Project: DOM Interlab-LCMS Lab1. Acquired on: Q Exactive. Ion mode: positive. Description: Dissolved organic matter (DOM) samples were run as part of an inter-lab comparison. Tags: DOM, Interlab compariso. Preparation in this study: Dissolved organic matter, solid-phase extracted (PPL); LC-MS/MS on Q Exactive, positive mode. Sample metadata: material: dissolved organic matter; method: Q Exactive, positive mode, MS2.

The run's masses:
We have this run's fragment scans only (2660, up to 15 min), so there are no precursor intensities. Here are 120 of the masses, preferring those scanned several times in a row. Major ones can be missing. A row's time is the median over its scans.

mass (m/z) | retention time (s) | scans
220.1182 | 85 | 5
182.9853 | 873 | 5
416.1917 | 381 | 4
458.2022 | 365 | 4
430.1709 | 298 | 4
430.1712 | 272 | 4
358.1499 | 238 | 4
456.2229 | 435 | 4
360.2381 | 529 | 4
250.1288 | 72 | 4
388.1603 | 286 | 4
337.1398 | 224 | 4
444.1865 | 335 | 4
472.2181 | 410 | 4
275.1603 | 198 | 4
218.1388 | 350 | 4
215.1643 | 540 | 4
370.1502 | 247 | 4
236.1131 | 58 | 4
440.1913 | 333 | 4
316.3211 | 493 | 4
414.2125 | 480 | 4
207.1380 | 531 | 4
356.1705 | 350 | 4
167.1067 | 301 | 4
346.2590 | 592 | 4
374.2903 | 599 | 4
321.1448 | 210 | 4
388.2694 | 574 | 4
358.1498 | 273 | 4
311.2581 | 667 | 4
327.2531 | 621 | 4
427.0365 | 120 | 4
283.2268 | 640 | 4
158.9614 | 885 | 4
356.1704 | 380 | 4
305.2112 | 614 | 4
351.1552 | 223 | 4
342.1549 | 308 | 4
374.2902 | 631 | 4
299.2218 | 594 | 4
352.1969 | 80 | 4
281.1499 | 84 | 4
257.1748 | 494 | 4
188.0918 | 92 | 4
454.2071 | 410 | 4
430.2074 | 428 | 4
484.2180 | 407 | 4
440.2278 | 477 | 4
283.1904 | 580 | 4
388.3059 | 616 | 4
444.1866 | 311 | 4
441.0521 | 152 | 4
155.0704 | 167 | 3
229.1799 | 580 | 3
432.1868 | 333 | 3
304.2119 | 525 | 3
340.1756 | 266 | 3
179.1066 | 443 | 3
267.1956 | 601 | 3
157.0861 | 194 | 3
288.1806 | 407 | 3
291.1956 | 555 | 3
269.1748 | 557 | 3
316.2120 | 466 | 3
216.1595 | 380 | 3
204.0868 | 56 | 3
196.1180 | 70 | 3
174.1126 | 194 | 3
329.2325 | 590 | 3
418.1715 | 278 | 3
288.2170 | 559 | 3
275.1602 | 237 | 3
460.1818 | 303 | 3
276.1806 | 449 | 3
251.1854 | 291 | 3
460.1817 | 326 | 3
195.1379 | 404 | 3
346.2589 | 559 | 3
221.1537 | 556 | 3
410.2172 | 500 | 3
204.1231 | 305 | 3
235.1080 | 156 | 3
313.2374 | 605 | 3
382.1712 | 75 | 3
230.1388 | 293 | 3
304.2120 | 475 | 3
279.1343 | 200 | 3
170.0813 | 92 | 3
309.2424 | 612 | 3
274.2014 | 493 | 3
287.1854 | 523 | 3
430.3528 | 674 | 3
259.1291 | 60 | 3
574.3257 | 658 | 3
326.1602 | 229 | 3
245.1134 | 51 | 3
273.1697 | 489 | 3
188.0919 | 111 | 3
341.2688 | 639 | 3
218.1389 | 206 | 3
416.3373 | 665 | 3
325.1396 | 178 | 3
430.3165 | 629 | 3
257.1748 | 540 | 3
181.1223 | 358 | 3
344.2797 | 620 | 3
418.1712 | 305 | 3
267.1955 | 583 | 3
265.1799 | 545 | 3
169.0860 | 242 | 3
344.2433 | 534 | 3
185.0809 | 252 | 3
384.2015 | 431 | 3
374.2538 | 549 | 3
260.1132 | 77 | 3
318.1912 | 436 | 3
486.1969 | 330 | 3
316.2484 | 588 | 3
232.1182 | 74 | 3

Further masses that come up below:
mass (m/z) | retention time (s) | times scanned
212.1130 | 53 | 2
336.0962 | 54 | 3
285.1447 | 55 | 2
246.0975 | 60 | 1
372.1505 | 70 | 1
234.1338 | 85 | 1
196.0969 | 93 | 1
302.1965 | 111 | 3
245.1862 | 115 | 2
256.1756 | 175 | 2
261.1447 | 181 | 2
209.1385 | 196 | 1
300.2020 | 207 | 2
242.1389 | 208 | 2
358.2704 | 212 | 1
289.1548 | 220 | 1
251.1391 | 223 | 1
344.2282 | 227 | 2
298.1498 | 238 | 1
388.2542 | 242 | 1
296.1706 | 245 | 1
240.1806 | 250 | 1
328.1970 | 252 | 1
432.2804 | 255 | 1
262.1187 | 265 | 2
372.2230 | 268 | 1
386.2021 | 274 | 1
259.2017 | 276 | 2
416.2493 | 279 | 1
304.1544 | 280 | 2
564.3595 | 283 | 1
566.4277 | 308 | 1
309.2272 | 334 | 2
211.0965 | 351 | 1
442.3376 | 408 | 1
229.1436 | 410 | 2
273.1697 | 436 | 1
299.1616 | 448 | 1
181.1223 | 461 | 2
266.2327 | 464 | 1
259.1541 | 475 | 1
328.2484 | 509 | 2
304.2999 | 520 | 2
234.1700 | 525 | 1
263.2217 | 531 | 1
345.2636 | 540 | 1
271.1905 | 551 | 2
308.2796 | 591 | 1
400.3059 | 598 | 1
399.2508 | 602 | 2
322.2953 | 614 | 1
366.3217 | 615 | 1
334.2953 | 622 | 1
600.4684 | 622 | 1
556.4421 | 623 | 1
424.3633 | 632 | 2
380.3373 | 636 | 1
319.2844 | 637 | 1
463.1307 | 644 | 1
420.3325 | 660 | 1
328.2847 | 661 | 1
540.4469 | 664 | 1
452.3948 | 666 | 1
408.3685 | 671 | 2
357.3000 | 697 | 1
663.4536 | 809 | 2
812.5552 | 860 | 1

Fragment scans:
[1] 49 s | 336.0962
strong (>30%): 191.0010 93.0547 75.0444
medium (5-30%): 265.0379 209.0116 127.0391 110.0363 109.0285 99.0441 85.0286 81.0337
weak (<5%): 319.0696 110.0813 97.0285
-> [M+NH4]+ of C9H18O10S; a weak lead is O=S(=O)(O)CC1OC(OCC(O)CO)C(O)C(O)C1O or something close to it. Estimated probability 0.68. Class: Glycerolipids.
Peaks:
75.0444 = C3H7O2+
81.0337 = C5H5O+
85.0286 = C4H5O2+
93.0547 = C3H9O3+
97.0285 = C5H5O2+
99.0441 = C5H7O2+
109.0285 = C6H5O2+
127.0391 = C6H7O3+
191.0010 = C6H7O5S+
209.0116 = C6H9O6S+
265.0379 = C9H13O7S+
319.0696 = C9H19O10S+ (NH3 lost)

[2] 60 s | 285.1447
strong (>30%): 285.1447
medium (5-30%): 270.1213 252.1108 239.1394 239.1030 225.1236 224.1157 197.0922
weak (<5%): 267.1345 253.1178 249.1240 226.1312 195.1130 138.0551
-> Likely Palythene, CC=CNC1=C(OC)C(=NCC(=O)O)CC(O)(CO)C1 (C13H20N2O5, [M+H]+). Estimated probability 0.76. Class: Carboxylic acids and derivatives.
Chance of each structure for C13H20N2O5 [M+H]+:
Palythene, CC=CNC1=C(OC)C(=NCC(=O)O)CC(O)(CO)C1: 76%
not listed: 24%
Peaks:
138.0551 = C7H8NO2+
195.1130 = C10H15N2O2+ (C3H6O3 lost)
197.0922 = C9H13N2O3+ (C4H8O2 lost)
224.1157 = C11H16N2O3+•
225.1236 = C11H17N2O3+ (C2H4O2 lost)
226.1312 = C11H18N2O3+•
239.1030 = C11H15N2O4+ (C2H6O lost)
239.1394 = C12H19N2O3+ (CH2O2 lost)
249.1240 = C13H17N2O3+ (2 H2O lost)
252.1108 = C12H16N2O4+•
253.1178 = C12H17N2O4+ (CH4O lost)
267.1345 = C13H19N2O4+ (H2O lost)
270.1213 = C12H18N2O5+•
285.1447 = precursor

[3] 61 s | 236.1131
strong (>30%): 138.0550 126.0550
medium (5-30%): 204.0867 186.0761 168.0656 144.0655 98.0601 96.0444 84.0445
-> Neutral formula C9H17NO6 ([M+H]+); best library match Methyl 2-acetamido-2-deoxy-beta-D-glucopyranoside, SMILES COC1OC(CO)C(O)C(O)C1NC(C)=O. Compound class: Organooxygen compounds.
Peaks:
84.0445 = C4H6NO+
96.0444 = C5H6NO+
126.0550 = C6H8NO2+
138.0550 = C7H8NO2+
144.0655 = C6H10NO3+ (C3H8O3 lost)
168.0656 = C8H10NO3+
186.0761 = C8H12NO4+
204.0867 = C8H14NO5+ HexNAc oxonium

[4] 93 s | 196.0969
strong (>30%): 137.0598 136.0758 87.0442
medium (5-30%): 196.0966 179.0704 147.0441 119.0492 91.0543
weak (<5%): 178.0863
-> Level 3: C10H13NO3 | [M+H]+ | Tyrosine methyl ester or isomer | COC(=O)C(N)Cc1ccc(O)cc1. Class: Organic acids and derivatives > Carboxylic acids and derivatives.
Peaks:
91.0543 = C7H7+
119.0492 = C8H7O+ (C2H7NO2 lost)
136.0758 = C8H10NO+ (C2H4O2 lost)
137.0598 = C8H9O2+ (C2H5NO lost)
147.0441 = C9H7O2+
179.0704 = C10H11O3+ (NH3 lost)
196.0966 = precursor

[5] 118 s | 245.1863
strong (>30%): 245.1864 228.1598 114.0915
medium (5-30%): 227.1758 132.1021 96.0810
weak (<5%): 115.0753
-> Likely N-(6-aminohexanoyl)-6-aminohexanoic acid, NCCCCCC(=O)NCCCCCC(=O)O (C12H24N2O3, [M+H]+). Estimated probability 0.74. Class: Fatty Acyls.
Chance of each structure for C12H24N2O3 [M+H]+:
N-(6-aminohexanoyl)-6-aminohexanoic acid, NCCCCCC(=O)NCCCCCC(=O)O: 74%
not listed: 26%
Peaks:
96.0810 = C6H10N+
114.0915 = C6H12NO+
115.0753 = C6H11O2+
132.1021 = C6H14NO2+
227.1758 = C12H23N2O2+ (H2O lost)
228.1598 = C12H22NO3+ (NH3 lost)
245.1864 = precursor

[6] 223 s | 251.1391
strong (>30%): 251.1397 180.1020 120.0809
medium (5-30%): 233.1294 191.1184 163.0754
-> [M+H]+ of C13H18N2O3; a weak lead is COC(=O)C(Cc1ccccc1)NC(=O)C(C)N or something close to it. Estimated probability 0.63. Class: Carboxylic acids and derivatives.
Peaks:
120.0809 = C8H10N+
163.0754 = C10H11O2+ (C3H8N2O lost)
180.1020 = C10H14NO2+ (C3H5NO lost)
191.1184 = C11H15N2O+ (C2H4O2 lost)
233.1294 = C13H17N2O2+ (H2O lost)
251.1397 = precursor

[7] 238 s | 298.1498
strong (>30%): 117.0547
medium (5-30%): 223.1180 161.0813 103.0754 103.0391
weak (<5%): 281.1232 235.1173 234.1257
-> Tentatively COC(=O)COCCOCCOCCOCC(=O)O (C11H20O8, [M+NH4]+). Estimated probability 0.57. Class: Carboxylic acids and derivatives.
Chance of each structure for C11H20O8 [M+NH4]+:
COC(=O)COCCOCCOCCOCC(=O)O: 57%
not listed: 43%
Peaks:
103.0391 = C4H7O3+
103.0754 = C5H11O2+
117.0547 = C5H9O3+
161.0813 = C7H13O4+
223.1180 = C9H19O6+ (C2H5NO2 lost)
235.1173 = C10H19O6+ (CH5NO2 lost)
281.1232 = C11H21O8+ (NH3 lost)

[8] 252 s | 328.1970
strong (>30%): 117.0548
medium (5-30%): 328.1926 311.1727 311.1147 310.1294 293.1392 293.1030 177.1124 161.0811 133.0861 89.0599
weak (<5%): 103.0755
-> [M+NH4]+ of C13H26O8; a weak lead is COC(=O)COCCOCCOCCOCCOCCO or something close to it. Estimated probability 0.52.
Chance of each structure for C13H26O8 [M+NH4]+:
COC(=O)COCCOCCOCCOCCOCCO: 24%
not listed: 76%
Peaks:
89.0599 = C4H9O2+
103.0755 = C5H11O2+
117.0548 = C5H9O3+
133.0861 = C6H13O3+
161.0811 = C7H13O4+
177.1124 = C8H17O4+

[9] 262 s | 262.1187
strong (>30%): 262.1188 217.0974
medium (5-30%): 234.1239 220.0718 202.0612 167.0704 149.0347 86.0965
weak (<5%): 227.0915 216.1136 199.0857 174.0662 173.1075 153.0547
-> Imazapyr, C13H15N3O3, [M+H]+, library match (level 2). SMILES CC(C)C1(C)N=C(c2ncccc2C(=O)O)NC1=O.
Peaks:
86.0965 = C5H12N+
149.0347 = C7H5N2O2+
173.1075 = C11H13N2+ (C2H3NO3 lost)
174.0662 = C9H8N3O+ (C4H8O2 lost)
202.0612 = C10H8N3O2+ (C3H8O lost)
216.1136 = C12H14N3O+ (CH2O2 lost)
217.0974 = C12H13N2O2+ (CH3NO lost)
220.0718 = C10H10N3O3+ (C3H6 lost)
234.1239 = C12H16N3O2+ (CO lost)
262.1188 = precursor

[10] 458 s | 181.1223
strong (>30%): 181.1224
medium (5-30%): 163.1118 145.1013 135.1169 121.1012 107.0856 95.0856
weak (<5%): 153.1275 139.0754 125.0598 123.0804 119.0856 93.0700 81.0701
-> Neutral formula C11H16O2 ([M+H]+); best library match Dihydroactinidiolide, SMILES CC1(C)CCCC2(C)OC(=O)C=C12. Class: Organoheterocyclic compounds / Benzofurans.
Peaks:
81.0701 = C6H9+
93.0700 = C7H9+ (C4H8O2 lost)
95.0856 = C7H11+ (C4H6O2 lost)
107.0856 = C8H11+ (C3H6O2 lost)
119.0856 = C9H11+ (C2H6O2 lost)
121.1012 = C9H13+ (C2H4O2 lost)
123.0804 = C8H11O+ (C3H6O lost)
125.0598 = C7H9O2+ (C4H8 lost)
135.1169 = C10H15+ (CH2O2 lost)
139.0754 = C8H11O2+ (C3H6 lost)
145.1013 = C11H13+ (2 H2O lost)
153.1275 = C10H17O+ (CO lost)
163.1118 = C11H15O+ (H2O lost)
181.1224 = precursor

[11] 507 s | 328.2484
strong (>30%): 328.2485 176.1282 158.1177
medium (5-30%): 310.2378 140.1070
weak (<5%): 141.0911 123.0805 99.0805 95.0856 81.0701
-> Level 2: C18H33NO4 | [M+H]+ | CC(C)CC1NC(=O)CCCCCCCC(C)OC(=O)CC1O Stereochemistry is not determined.
Peaks:
123.0805 = C8H11O+
140.1070 = C8H14NO+
158.1177 = C8H16NO2+
176.1282 = C8H18NO3+
310.2378 = C18H32NO3+ (H2O lost)
328.2485 = precursor

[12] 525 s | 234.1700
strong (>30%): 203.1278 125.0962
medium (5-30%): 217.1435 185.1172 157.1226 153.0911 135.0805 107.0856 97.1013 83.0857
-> Tentatively Dimethyl azelate, COC(=O)CCCCCCCC(=O)OC (C11H20O4, [M+NH4]+). Estimated probability 0.52. Class: Fatty Acyls.
Chance of each structure for C11H20O4 [M+NH4]+:
Dimethyl azelate, COC(=O)CCCCCCCC(=O)OC: 52%
10-Methoxy-10-oxodecanoic acid, COC(=O)CCCCCCCCC(=O)O: 6%
not listed: 42%
Peaks:
83.0857 = C6H11+
97.1013 = C7H13+
107.0856 = C8H11+
125.0962 = C8H13O+
135.0805 = C9H11O+
153.0911 = C9H13O2+
157.1226 = C9H17O2+ (C2H7NO2 lost)
185.1172 = C10H17O3+
203.1278 = C10H19O4+ (CH5N lost)
217.1435 = C11H21O4+ (NH3 lost)

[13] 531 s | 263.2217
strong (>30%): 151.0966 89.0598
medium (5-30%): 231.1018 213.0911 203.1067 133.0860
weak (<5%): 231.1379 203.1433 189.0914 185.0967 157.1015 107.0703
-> [M+H]+ of C14H30O4; a weak lead is 2-[2-(2-octoxyethoxy)ethoxy]ethanol, CCCCCCCCOCCOCCOCCO or something close to it. Estimated probability 0.51. Class: Organooxygen compounds.
Chance of each structure for C14H30O4 [M+H]+:
2-[2-(2-octoxyethoxy)ethoxy]ethanol, CCCCCCCCOCCOCCOCCO: 20%
not listed: 80%
Peaks:
107.0703 = C4H11O3+
151.0966 = C6H15O4+

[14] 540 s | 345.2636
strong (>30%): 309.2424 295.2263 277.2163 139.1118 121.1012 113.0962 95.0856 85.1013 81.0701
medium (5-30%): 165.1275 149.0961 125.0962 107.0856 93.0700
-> A weak lead: FA 18:1;O3 methyl ester, C19H36O5, [M+H]+. Estimated probability 0.53.
Peaks:
81.0701 = C6H9+
85.1013 = C6H13+
93.0700 = C7H9+
95.0856 = C7H11+
107.0856 = C8H11+
113.0962 = C7H13O+
121.1012 = C9H13+
125.0962 = C8H13O+
139.1118 = C9H15O+
149.0961 = C10H13O+
165.1275 = C11H17O+
277.2163 = C18H29O2+
295.2263 = C18H31O3+
309.2424 = C19H33O3+ (2 H2O lost)

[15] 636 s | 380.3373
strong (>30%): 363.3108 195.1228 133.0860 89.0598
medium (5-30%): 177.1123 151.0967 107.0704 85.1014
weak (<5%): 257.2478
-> Likely 3,6,9,12-Tetraoxatetracosan-1-ol, CCCCCCCCCCCCOCCOCCOCCOCCO or a close isomer (C20H42O5, [M+NH4]+). Estimated probability 0.83. Class: Organooxygen compounds.
Peaks:
85.1014 = C6H13+
107.0704 = C4H11O3+
151.0967 = C6H15O4+
195.1228 = C8H19O5+
363.3108 = C20H43O5+ (NH3 lost)

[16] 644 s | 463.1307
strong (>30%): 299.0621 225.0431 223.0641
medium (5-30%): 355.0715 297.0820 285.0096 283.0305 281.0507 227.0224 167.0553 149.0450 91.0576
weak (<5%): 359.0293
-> C23H25F3N2O5S, [M+H-2H2O]+, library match (level 2). SMILES CC1CN(c2ccc(OC(F)(F)F)cc2)CC(C)N1S(=O)(=O)c1cccc2c1CC(C(=O)O)C2.
Peaks:
91.0576 = C4H11S+
281.0507 = C16H11NO2S+•
297.0820 = C20H10FN2+
299.0621 = C16H9F2N2O2+
355.0715 = C19H13F2N2OS+
359.0293 = C17H9F2N2O3S+

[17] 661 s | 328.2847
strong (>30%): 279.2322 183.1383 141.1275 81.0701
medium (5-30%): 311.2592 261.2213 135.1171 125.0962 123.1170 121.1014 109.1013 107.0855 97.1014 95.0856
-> A weak lead: FA 18:2;O methyl ester, C19H34O3, [M+NH4]+. Estimated probability 0.55.
Peaks:
81.0701 = C6H9+
95.0856 = C7H11+
97.1014 = C7H13+
107.0855 = C8H11+
109.1013 = C8H13+
121.1014 = C9H13+
123.1170 = C9H15+
125.0962 = C8H13O+
135.1171 = C10H15+
141.1275 = C9H17O+
183.1383 = C11H19O2+
261.2213 = C18H29O+
279.2322 = C18H31O2+
311.2592 = C19H35O3+ (NH3 lost)

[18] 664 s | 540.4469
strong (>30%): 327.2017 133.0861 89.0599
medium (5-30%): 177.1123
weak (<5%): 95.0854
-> [M+NH4]+ of C28H58O8; a weak lead is CCCCCCCCCCCCCCOCCOCCOCCOCCOCCOCCOCCO or something close to it. Estimated probability 0.60. Class: Organooxygen compounds.
Peaks:
95.0854 = C7H11+
327.2017 = C14H31O8+

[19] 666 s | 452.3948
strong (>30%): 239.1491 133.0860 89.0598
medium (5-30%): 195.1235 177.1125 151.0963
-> Likely CCCCCCCCCCCCCCOCCOCCOCCOCCOCCO or a close isomer (C24H50O6, [M+NH4]+). Estimated probability 0.74. Class: Organooxygen compounds.
Peaks:
151.0963 = C6H15O4+
195.1235 = C8H19O5+
239.1491 = C10H23O6+

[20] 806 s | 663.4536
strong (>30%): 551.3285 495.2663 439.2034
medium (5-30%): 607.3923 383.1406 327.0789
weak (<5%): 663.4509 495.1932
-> C42H63O4P, seen as [M+H]+. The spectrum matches Tris(2,4-di-tert-butylphenyl)phosphate, CC(C)(C)c1ccc(OP(=O)(Oc2ccc(C(C)(C)C)cc2C(C)(C)C)Oc2ccc(C(C)(C)C)cc2C(C)(C)C)c(C(C)(C)C)c1 (MSI level 2). Compound class: Organic acids and derivatives / Organic phosphoric acids and derivatives.
Peaks:
383.1406 = C22H24O4P+
439.2034 = C26H32O4P+
495.2663 = C30H40O4P+
551.3285 = C34H48O4P+
607.3923 = C38H56O4P+ (C4H8 lost)
663.4509 = precursor

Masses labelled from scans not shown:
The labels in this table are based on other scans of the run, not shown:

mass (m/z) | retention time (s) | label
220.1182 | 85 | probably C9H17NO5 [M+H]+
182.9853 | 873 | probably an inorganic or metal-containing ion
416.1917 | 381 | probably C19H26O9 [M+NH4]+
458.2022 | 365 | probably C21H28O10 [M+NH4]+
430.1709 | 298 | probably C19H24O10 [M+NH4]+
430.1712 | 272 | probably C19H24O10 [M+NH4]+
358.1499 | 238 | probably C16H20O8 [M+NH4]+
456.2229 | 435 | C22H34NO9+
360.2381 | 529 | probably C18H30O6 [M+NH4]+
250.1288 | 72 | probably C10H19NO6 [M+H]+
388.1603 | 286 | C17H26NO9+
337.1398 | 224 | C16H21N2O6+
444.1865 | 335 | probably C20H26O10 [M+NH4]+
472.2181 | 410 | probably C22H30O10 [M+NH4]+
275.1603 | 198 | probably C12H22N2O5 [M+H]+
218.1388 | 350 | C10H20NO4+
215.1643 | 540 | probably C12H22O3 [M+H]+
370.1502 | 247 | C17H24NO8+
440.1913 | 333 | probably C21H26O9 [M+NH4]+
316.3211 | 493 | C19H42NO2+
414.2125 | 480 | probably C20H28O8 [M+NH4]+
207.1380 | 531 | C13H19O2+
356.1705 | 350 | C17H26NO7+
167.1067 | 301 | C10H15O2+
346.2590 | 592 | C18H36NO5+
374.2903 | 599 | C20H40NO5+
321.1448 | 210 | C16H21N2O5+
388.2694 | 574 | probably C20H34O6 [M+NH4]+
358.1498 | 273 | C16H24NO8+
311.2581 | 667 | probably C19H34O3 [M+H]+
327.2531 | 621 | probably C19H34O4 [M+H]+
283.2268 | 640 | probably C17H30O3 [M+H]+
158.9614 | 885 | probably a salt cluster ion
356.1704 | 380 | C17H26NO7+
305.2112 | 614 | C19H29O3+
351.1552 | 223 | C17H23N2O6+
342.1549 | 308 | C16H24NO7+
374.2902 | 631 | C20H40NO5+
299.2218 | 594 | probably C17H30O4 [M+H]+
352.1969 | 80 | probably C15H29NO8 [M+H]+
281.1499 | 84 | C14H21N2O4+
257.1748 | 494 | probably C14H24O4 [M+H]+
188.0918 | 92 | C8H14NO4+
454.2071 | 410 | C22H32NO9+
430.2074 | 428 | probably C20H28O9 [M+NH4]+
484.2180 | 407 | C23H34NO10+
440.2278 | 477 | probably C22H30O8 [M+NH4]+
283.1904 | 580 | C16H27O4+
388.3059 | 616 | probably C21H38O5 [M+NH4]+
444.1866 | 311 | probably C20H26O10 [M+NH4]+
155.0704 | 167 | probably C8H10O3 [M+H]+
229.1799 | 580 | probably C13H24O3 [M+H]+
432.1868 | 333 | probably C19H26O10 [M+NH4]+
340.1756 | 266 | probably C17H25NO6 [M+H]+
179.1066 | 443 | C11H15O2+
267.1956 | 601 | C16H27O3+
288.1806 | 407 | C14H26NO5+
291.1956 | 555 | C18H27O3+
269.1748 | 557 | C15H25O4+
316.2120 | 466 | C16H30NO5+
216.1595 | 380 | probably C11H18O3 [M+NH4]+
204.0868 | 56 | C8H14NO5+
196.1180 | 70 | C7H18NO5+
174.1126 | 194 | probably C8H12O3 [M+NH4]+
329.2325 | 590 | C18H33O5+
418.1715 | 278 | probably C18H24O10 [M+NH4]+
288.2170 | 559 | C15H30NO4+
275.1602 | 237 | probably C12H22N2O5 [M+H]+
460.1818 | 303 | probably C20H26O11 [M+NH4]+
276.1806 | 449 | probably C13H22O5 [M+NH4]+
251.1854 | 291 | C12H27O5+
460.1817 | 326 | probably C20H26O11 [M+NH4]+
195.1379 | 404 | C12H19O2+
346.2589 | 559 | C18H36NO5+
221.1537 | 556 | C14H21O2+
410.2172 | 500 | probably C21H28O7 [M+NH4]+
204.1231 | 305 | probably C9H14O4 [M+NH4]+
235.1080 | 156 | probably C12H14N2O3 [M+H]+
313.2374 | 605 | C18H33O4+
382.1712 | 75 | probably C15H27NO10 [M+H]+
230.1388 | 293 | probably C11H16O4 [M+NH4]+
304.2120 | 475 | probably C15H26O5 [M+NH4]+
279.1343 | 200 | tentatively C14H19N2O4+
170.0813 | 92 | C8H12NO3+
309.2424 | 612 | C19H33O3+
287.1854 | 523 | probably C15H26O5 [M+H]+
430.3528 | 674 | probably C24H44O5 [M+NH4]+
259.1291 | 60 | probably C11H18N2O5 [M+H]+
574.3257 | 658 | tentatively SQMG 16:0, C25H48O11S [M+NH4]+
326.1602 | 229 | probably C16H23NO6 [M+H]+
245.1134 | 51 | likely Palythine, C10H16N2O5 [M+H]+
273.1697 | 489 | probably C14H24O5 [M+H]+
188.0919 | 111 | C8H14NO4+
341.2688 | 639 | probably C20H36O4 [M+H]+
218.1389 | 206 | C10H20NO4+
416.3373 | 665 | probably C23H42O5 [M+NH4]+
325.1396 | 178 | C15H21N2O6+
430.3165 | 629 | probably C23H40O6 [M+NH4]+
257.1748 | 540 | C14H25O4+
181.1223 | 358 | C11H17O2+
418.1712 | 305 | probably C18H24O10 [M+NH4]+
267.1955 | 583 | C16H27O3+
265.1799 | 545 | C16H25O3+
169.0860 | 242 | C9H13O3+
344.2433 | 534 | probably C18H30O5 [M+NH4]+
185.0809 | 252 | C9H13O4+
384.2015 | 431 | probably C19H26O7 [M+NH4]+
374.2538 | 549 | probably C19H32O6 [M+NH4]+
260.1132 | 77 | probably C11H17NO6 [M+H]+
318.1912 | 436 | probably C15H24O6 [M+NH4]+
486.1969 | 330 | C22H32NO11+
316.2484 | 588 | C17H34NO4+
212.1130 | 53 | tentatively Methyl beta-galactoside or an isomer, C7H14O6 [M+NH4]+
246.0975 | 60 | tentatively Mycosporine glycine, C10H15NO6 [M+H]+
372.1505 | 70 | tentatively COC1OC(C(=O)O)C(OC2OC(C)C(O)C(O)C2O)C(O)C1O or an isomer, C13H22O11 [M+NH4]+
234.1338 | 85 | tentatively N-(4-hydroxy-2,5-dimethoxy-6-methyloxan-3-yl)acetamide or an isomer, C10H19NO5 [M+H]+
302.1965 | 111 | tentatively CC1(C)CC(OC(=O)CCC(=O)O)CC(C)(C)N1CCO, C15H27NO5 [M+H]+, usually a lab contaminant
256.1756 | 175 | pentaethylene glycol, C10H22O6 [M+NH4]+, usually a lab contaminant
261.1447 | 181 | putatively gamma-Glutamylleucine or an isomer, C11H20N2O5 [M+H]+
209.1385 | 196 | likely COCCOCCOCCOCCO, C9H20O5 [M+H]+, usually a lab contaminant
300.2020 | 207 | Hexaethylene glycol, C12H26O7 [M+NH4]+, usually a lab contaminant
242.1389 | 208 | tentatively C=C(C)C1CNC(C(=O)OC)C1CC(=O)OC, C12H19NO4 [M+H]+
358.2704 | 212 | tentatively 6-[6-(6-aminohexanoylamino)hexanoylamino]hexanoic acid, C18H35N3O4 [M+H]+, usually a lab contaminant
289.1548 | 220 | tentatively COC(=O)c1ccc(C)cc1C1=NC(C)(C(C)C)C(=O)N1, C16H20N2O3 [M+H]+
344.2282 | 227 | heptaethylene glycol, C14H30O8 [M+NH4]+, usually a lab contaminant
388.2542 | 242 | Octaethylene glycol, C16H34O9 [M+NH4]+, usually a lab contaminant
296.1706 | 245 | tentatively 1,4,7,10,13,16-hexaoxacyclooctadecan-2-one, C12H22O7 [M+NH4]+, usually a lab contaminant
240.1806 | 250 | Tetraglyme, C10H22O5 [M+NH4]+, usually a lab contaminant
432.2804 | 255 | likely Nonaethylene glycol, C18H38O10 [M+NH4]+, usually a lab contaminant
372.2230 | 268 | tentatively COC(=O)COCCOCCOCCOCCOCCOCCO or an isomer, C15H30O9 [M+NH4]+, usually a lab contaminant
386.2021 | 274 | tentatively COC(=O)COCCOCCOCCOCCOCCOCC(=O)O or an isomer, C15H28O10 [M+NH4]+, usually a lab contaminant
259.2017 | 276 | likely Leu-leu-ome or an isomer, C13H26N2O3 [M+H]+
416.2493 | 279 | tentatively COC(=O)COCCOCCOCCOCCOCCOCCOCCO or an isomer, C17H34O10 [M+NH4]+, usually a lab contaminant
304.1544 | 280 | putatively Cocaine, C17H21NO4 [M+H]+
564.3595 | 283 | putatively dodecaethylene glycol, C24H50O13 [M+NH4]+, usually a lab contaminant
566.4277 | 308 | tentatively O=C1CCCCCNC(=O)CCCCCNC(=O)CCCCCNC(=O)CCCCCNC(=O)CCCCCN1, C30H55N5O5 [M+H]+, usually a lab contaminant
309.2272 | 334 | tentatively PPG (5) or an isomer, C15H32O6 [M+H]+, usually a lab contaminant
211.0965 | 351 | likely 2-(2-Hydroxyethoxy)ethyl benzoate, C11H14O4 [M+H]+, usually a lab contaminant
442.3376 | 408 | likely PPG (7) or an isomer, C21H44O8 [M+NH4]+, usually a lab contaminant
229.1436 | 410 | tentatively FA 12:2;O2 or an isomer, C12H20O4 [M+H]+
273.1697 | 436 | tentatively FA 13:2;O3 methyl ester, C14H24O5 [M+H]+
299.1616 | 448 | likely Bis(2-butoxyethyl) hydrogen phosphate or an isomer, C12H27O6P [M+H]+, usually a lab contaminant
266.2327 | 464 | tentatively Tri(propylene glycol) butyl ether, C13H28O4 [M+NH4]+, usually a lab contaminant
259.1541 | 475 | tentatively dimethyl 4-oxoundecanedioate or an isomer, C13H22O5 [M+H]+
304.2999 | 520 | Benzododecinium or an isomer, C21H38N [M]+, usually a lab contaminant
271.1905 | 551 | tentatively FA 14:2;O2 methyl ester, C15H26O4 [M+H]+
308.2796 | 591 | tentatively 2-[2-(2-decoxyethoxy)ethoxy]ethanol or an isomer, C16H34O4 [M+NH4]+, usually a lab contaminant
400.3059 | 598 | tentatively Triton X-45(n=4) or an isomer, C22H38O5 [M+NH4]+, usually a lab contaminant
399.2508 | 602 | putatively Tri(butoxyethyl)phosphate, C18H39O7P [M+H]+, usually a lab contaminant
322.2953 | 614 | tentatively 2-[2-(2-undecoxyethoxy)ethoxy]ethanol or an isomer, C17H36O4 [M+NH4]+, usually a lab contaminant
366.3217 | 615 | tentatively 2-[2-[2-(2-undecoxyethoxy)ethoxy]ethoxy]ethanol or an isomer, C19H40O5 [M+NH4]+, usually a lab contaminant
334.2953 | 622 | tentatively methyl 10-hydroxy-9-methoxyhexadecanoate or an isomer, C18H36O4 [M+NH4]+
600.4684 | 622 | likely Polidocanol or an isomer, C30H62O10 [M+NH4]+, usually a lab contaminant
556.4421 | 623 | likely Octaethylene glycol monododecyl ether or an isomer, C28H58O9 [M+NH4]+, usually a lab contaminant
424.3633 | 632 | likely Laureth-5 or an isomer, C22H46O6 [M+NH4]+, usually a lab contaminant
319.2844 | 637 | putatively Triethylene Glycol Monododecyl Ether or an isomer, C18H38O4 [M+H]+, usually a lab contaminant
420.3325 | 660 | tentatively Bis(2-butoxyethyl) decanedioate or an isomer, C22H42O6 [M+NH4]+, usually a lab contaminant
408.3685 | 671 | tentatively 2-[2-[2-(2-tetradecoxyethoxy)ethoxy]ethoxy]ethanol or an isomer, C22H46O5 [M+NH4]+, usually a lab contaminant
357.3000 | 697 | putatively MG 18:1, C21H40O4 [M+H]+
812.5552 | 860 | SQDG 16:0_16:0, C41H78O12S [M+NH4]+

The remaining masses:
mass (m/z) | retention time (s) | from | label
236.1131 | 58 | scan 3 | putatively Methyl 2-acetamido-2-deoxy-beta-D-glucopyranoside, C9H17NO6 [M+H]+
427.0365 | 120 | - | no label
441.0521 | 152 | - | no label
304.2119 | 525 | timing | probably [M+NH4]+ of the molecule that gives 287.1854 (C15H26O5)
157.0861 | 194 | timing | probably [M+H]+ of the molecule that gives 174.1126 (C8H12O3)
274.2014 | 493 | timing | probably [M+NH4]+ of the molecule that gives 257.1748 (C14H24O4)
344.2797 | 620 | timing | probably [M+NH4]+ of the molecule that gives 327.2531 (C19H34O4)
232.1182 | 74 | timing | probably [M+H-H2O]+ of the molecule that gives 250.1288 (C10H19NO6)
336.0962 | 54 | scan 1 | tentatively O=S(=O)(O)CC1OC(OCC(O)CO)C(O)C(O)C1O or an isomer, C9H18O10S [M+NH4]+
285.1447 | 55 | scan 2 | likely Palythene, C13H20N2O5 [M+H]+
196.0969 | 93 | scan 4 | tentatively Tyrosine methyl ester or an isomer, C10H13NO3 [M+H]+
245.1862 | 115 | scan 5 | likely N-(6-aminohexanoyl)-6-aminohexanoic acid, C12H24N2O3 [M+H]+, usually a lab contaminant
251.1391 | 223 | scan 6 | tentatively COC(=O)C(Cc1ccccc1)NC(=O)C(C)N or an isomer, C13H18N2O3 [M+H]+
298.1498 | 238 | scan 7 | tentatively COC(=O)COCCOCCOCCOCC(=O)O, C11H20O8 [M+NH4]+, usually a lab contaminant
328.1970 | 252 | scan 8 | tentatively COC(=O)COCCOCCOCCOCCOCCO or an isomer, C13H26O8 [M+NH4]+, usually a lab contaminant
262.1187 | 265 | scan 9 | putatively Imazapyr, C13H15N3O3 [M+H]+
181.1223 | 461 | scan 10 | putatively Dihydroactinidiolide, C11H16O2 [M+H]+
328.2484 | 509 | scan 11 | putatively CC(C)CC1NC(=O)CCCCCCCC(C)OC(=O)CC1O, C18H33NO4 [M+H]+
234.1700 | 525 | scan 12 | tentatively Dimethyl azelate, C11H20O4 [M+NH4]+
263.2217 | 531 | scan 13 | tentatively 2-[2-(2-octoxyethoxy)ethoxy]ethanol or an isomer, C14H30O4 [M+H]+, usually a lab contaminant
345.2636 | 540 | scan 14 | tentatively FA 18:1;O3 methyl ester, C19H36O5 [M+H]+
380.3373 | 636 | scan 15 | likely 3,6,9,12-Tetraoxatetracosan-1-ol or an isomer, C20H42O5 [M+NH4]+, usually a lab contaminant
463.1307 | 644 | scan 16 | putatively CC1CN(c2ccc(OC(F)(F)F)cc2)CC(C)N1S(=O)(=O)c1cccc2c1CC(C(=O)O)C2, C23H25F3N2O5S [M+H-2H2O]+
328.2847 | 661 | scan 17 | tentatively FA 18:2;O methyl ester, C19H34O3 [M+NH4]+
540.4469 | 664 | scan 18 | tentatively CCCCCCCCCCCCCCOCCOCCOCCOCCOCCOCCOCCO or an isomer, C28H58O8 [M+NH4]+, usually a lab contaminant
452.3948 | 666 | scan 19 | likely CCCCCCCCCCCCCCOCCOCCOCCOCCOCCO or an isomer, C24H50O6 [M+NH4]+, usually a lab contaminant
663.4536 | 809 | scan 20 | putatively Tris(2,4-di-tert-butylphenyl)phosphate, C42H63O4P [M+H]+, usually a lab contaminant

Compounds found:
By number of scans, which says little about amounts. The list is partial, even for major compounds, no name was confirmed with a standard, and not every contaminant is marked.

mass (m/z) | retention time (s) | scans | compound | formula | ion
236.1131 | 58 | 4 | putatively Methyl 2-acetamido-2-deoxy-beta-D-glucopyranoside | C9H17NO6 | [M+H]+
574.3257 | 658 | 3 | tentatively SQMG 16:0 | C25H48O11S | [M+NH4]+
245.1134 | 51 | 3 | likely Palythine | C10H16N2O5 | [M+H]+
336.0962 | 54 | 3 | tentatively O=S(=O)(O)CC1OC(OCC(O)CO)C(O)C(O)C1O or an isomer | C9H18O10S | [M+NH4]+
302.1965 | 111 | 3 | tentatively CC1(C)CC(OC(=O)CCC(=O)O)CC(C)(C)N1CCO, usually a lab contaminant | C15H27NO5 | [M+H]+
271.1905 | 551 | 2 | tentatively FA 14:2;O2 methyl ester | C15H26O4 | [M+H]+
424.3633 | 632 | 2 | likely Laureth-5 or an isomer, usually a lab contaminant | C22H46O6 | [M+NH4]+
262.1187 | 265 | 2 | putatively Imazapyr | C13H15N3O3 | [M+H]+
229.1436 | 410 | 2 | tentatively FA 12:2;O2 or an isomer | C12H20O4 | [M+H]+
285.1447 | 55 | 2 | likely Palythene | C13H20N2O5 | [M+H]+
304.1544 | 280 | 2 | putatively Cocaine | C17H21NO4 | [M+H]+
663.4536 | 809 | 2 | putatively Tris(2,4-di-tert-butylphenyl)phosphate, usually a lab contaminant | C42H63O4P | [M+H]+
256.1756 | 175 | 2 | pentaethylene glycol, usually a lab contaminant | C10H22O6 | [M+NH4]+
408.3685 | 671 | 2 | tentatively 2-[2-[2-(2-tetradecoxyethoxy)ethoxy]ethoxy]ethanol or an isomer, usually a lab contaminant | C22H46O5 | [M+NH4]+
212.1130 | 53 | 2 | tentatively Methyl beta-galactoside or an isomer | C7H14O6 | [M+NH4]+
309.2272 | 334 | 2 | tentatively PPG (5) or an isomer, usually a lab contaminant | C15H32O6 | [M+H]+
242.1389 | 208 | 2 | tentatively C=C(C)C1CNC(C(=O)OC)C1CC(=O)OC | C12H19NO4 | [M+H]+
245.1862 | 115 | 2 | likely N-(6-aminohexanoyl)-6-aminohexanoic acid, usually a lab contaminant | C12H24N2O3 | [M+H]+
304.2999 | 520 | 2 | Benzododecinium or an isomer, usually a lab contaminant | C21H38N | [M]+
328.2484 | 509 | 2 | putatively CC(C)CC1NC(=O)CCCCCCCC(C)OC(=O)CC1O | C18H33NO4 | [M+H]+
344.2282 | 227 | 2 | heptaethylene glycol, usually a lab contaminant | C14H30O8 | [M+NH4]+
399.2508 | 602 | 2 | putatively Tri(butoxyethyl)phosphate, usually a lab contaminant | C18H39O7P | [M+H]+
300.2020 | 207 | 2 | Hexaethylene glycol, usually a lab contaminant | C12H26O7 | [M+NH4]+
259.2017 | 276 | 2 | likely Leu-leu-ome or an isomer | C13H26N2O3 | [M+H]+
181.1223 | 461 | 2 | putatively Dihydroactinidiolide | C11H16O2 | [M+H]+
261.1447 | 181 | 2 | putatively gamma-Glutamylleucine or an isomer | C11H20N2O5 | [M+H]+
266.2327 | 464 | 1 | tentatively Tri(propylene glycol) butyl ether, usually a lab contaminant | C13H28O4 | [M+NH4]+
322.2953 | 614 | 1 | tentatively 2-[2-(2-undecoxyethoxy)ethoxy]ethanol or an isomer, usually a lab contaminant | C17H36O4 | [M+NH4]+
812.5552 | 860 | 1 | SQDG 16:0_16:0 | C41H78O12S | [M+NH4]+
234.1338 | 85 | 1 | tentatively N-(4-hydroxy-2,5-dimethoxy-6-methyloxan-3-yl)acetamide or an isomer | C10H19NO5 | [M+H]+
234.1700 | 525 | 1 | tentatively Dimethyl azelate | C11H20O4 | [M+NH4]+
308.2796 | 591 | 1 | tentatively 2-[2-(2-decoxyethoxy)ethoxy]ethanol or an isomer, usually a lab contaminant | C16H34O4 | [M+NH4]+
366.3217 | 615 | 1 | tentatively 2-[2-[2-(2-undecoxyethoxy)ethoxy]ethoxy]ethanol or an isomer, usually a lab contaminant | C19H40O5 | [M+NH4]+
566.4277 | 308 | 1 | tentatively O=C1CCCCCNC(=O)CCCCCNC(=O)CCCCCNC(=O)CCCCCNC(=O)CCCCCN1, usually a lab contaminant | C30H55N5O5 | [M+H]+
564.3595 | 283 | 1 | putatively dodecaethylene glycol, usually a lab contaminant | C24H50O13 | [M+NH4]+
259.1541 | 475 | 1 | tentatively dimethyl 4-oxoundecanedioate or an isomer | C13H22O5 | [M+H]+
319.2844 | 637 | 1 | putatively Triethylene Glycol Monododecyl Ether or an isomer, usually a lab contaminant | C18H38O4 | [M+H]+
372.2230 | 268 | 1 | tentatively COC(=O)COCCOCCOCCOCCOCCOCCO or an isomer, usually a lab contaminant | C15H30O9 | [M+NH4]+
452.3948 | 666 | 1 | likely CCCCCCCCCCCCCCOCCOCCOCCOCCOCCO or an isomer, usually a lab contaminant | C24H50O6 | [M+NH4]+
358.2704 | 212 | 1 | tentatively 6-[6-(6-aminohexanoylamino)hexanoylamino]hexanoic acid, usually a lab contaminant | C18H35N3O4 | [M+H]+
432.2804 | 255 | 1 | likely Nonaethylene glycol, usually a lab contaminant | C18H38O10 | [M+NH4]+
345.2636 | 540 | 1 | tentatively FA 18:1;O3 methyl ester | C19H36O5 | [M+H]+
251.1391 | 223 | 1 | tentatively COC(=O)C(Cc1ccccc1)NC(=O)C(C)N or an isomer | C13H18N2O3 | [M+H]+
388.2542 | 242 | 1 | Octaethylene glycol, usually a lab contaminant | C16H34O9 | [M+NH4]+
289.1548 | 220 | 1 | tentatively COC(=O)c1ccc(C)cc1C1=NC(C)(C(C)C)C(=O)N1 | C16H20N2O3 | [M+H]+
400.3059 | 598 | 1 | tentatively Triton X-45(n=4) or an isomer, usually a lab contaminant | C22H38O5 | [M+NH4]+
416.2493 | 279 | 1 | tentatively COC(=O)COCCOCCOCCOCCOCCOCCOCCO or an isomer, usually a lab contaminant | C17H34O10 | [M+NH4]+
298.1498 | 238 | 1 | tentatively COC(=O)COCCOCCOCCOCC(=O)O, usually a lab contaminant | C11H20O8 | [M+NH4]+
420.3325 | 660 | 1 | tentatively Bis(2-butoxyethyl) decanedioate or an isomer, usually a lab contaminant | C22H42O6 | [M+NH4]+
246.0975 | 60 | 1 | tentatively Mycosporine glycine | C10H15NO6 | [M+H]+
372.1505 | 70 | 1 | tentatively COC1OC(C(=O)O)C(OC2OC(C)C(O)C(O)C2O)C(O)C1O or an isomer | C13H22O11 | [M+NH4]+
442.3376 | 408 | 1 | likely PPG (7) or an isomer, usually a lab contaminant | C21H44O8 | [M+NH4]+
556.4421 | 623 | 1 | likely Octaethylene glycol monododecyl ether or an isomer, usually a lab contaminant | C28H58O9 | [M+NH4]+
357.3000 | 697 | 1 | putatively MG 18:1 | C21H40O4 | [M+H]+
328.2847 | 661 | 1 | tentatively FA 18:2;O methyl ester | C19H34O3 | [M+NH4]+
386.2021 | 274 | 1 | tentatively COC(=O)COCCOCCOCCOCCOCCOCC(=O)O or an isomer, usually a lab contaminant | C15H28O10 | [M+NH4]+
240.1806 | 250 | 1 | Tetraglyme, usually a lab contaminant | C10H22O5 | [M+NH4]+
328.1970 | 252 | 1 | tentatively COC(=O)COCCOCCOCCOCCOCCO or an isomer, usually a lab contaminant | C13H26O8 | [M+NH4]+
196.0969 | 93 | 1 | tentatively Tyrosine methyl ester or an isomer | C10H13NO3 | [M+H]+
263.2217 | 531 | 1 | tentatively 2-[2-(2-octoxyethoxy)ethoxy]ethanol or an isomer, usually a lab contaminant | C14H30O4 | [M+H]+
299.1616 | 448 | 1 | likely Bis(2-butoxyethyl) hydrogen phosphate or an isomer, usually a lab contaminant | C12H27O6P | [M+H]+
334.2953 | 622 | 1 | tentatively methyl 10-hydroxy-9-methoxyhexadecanoate or an isomer | C18H36O4 | [M+NH4]+
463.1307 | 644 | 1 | putatively CC1CN(c2ccc(OC(F)(F)F)cc2)CC(C)N1S(=O)(=O)c1cccc2c1CC(C(=O)O)C2 | C23H25F3N2O5S | [M+H-2H2O]+
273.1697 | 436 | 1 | tentatively FA 13:2;O3 methyl ester | C14H24O5 | [M+H]+
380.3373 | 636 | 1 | likely 3,6,9,12-Tetraoxatetracosan-1-ol or an isomer, usually a lab contaminant | C20H42O5 | [M+NH4]+
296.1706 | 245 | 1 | tentatively 1,4,7,10,13,16-hexaoxacyclooctadecan-2-one, usually a lab contaminant | C12H22O7 | [M+NH4]+
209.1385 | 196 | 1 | likely COCCOCCOCCOCCO, usually a lab contaminant | C9H20O5 | [M+H]+
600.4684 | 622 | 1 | likely Polidocanol or an isomer, usually a lab contaminant | C30H62O10 | [M+NH4]+
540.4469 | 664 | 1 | tentatively CCCCCCCCCCCCCCOCCOCCOCCOCCOCCOCCOCCO or an isomer, usually a lab contaminant | C28H58O8 | [M+NH4]+
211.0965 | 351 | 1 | likely 2-(2-Hydroxyethoxy)ethyl benzoate, usually a lab contaminant | C11H14O4 | [M+H]+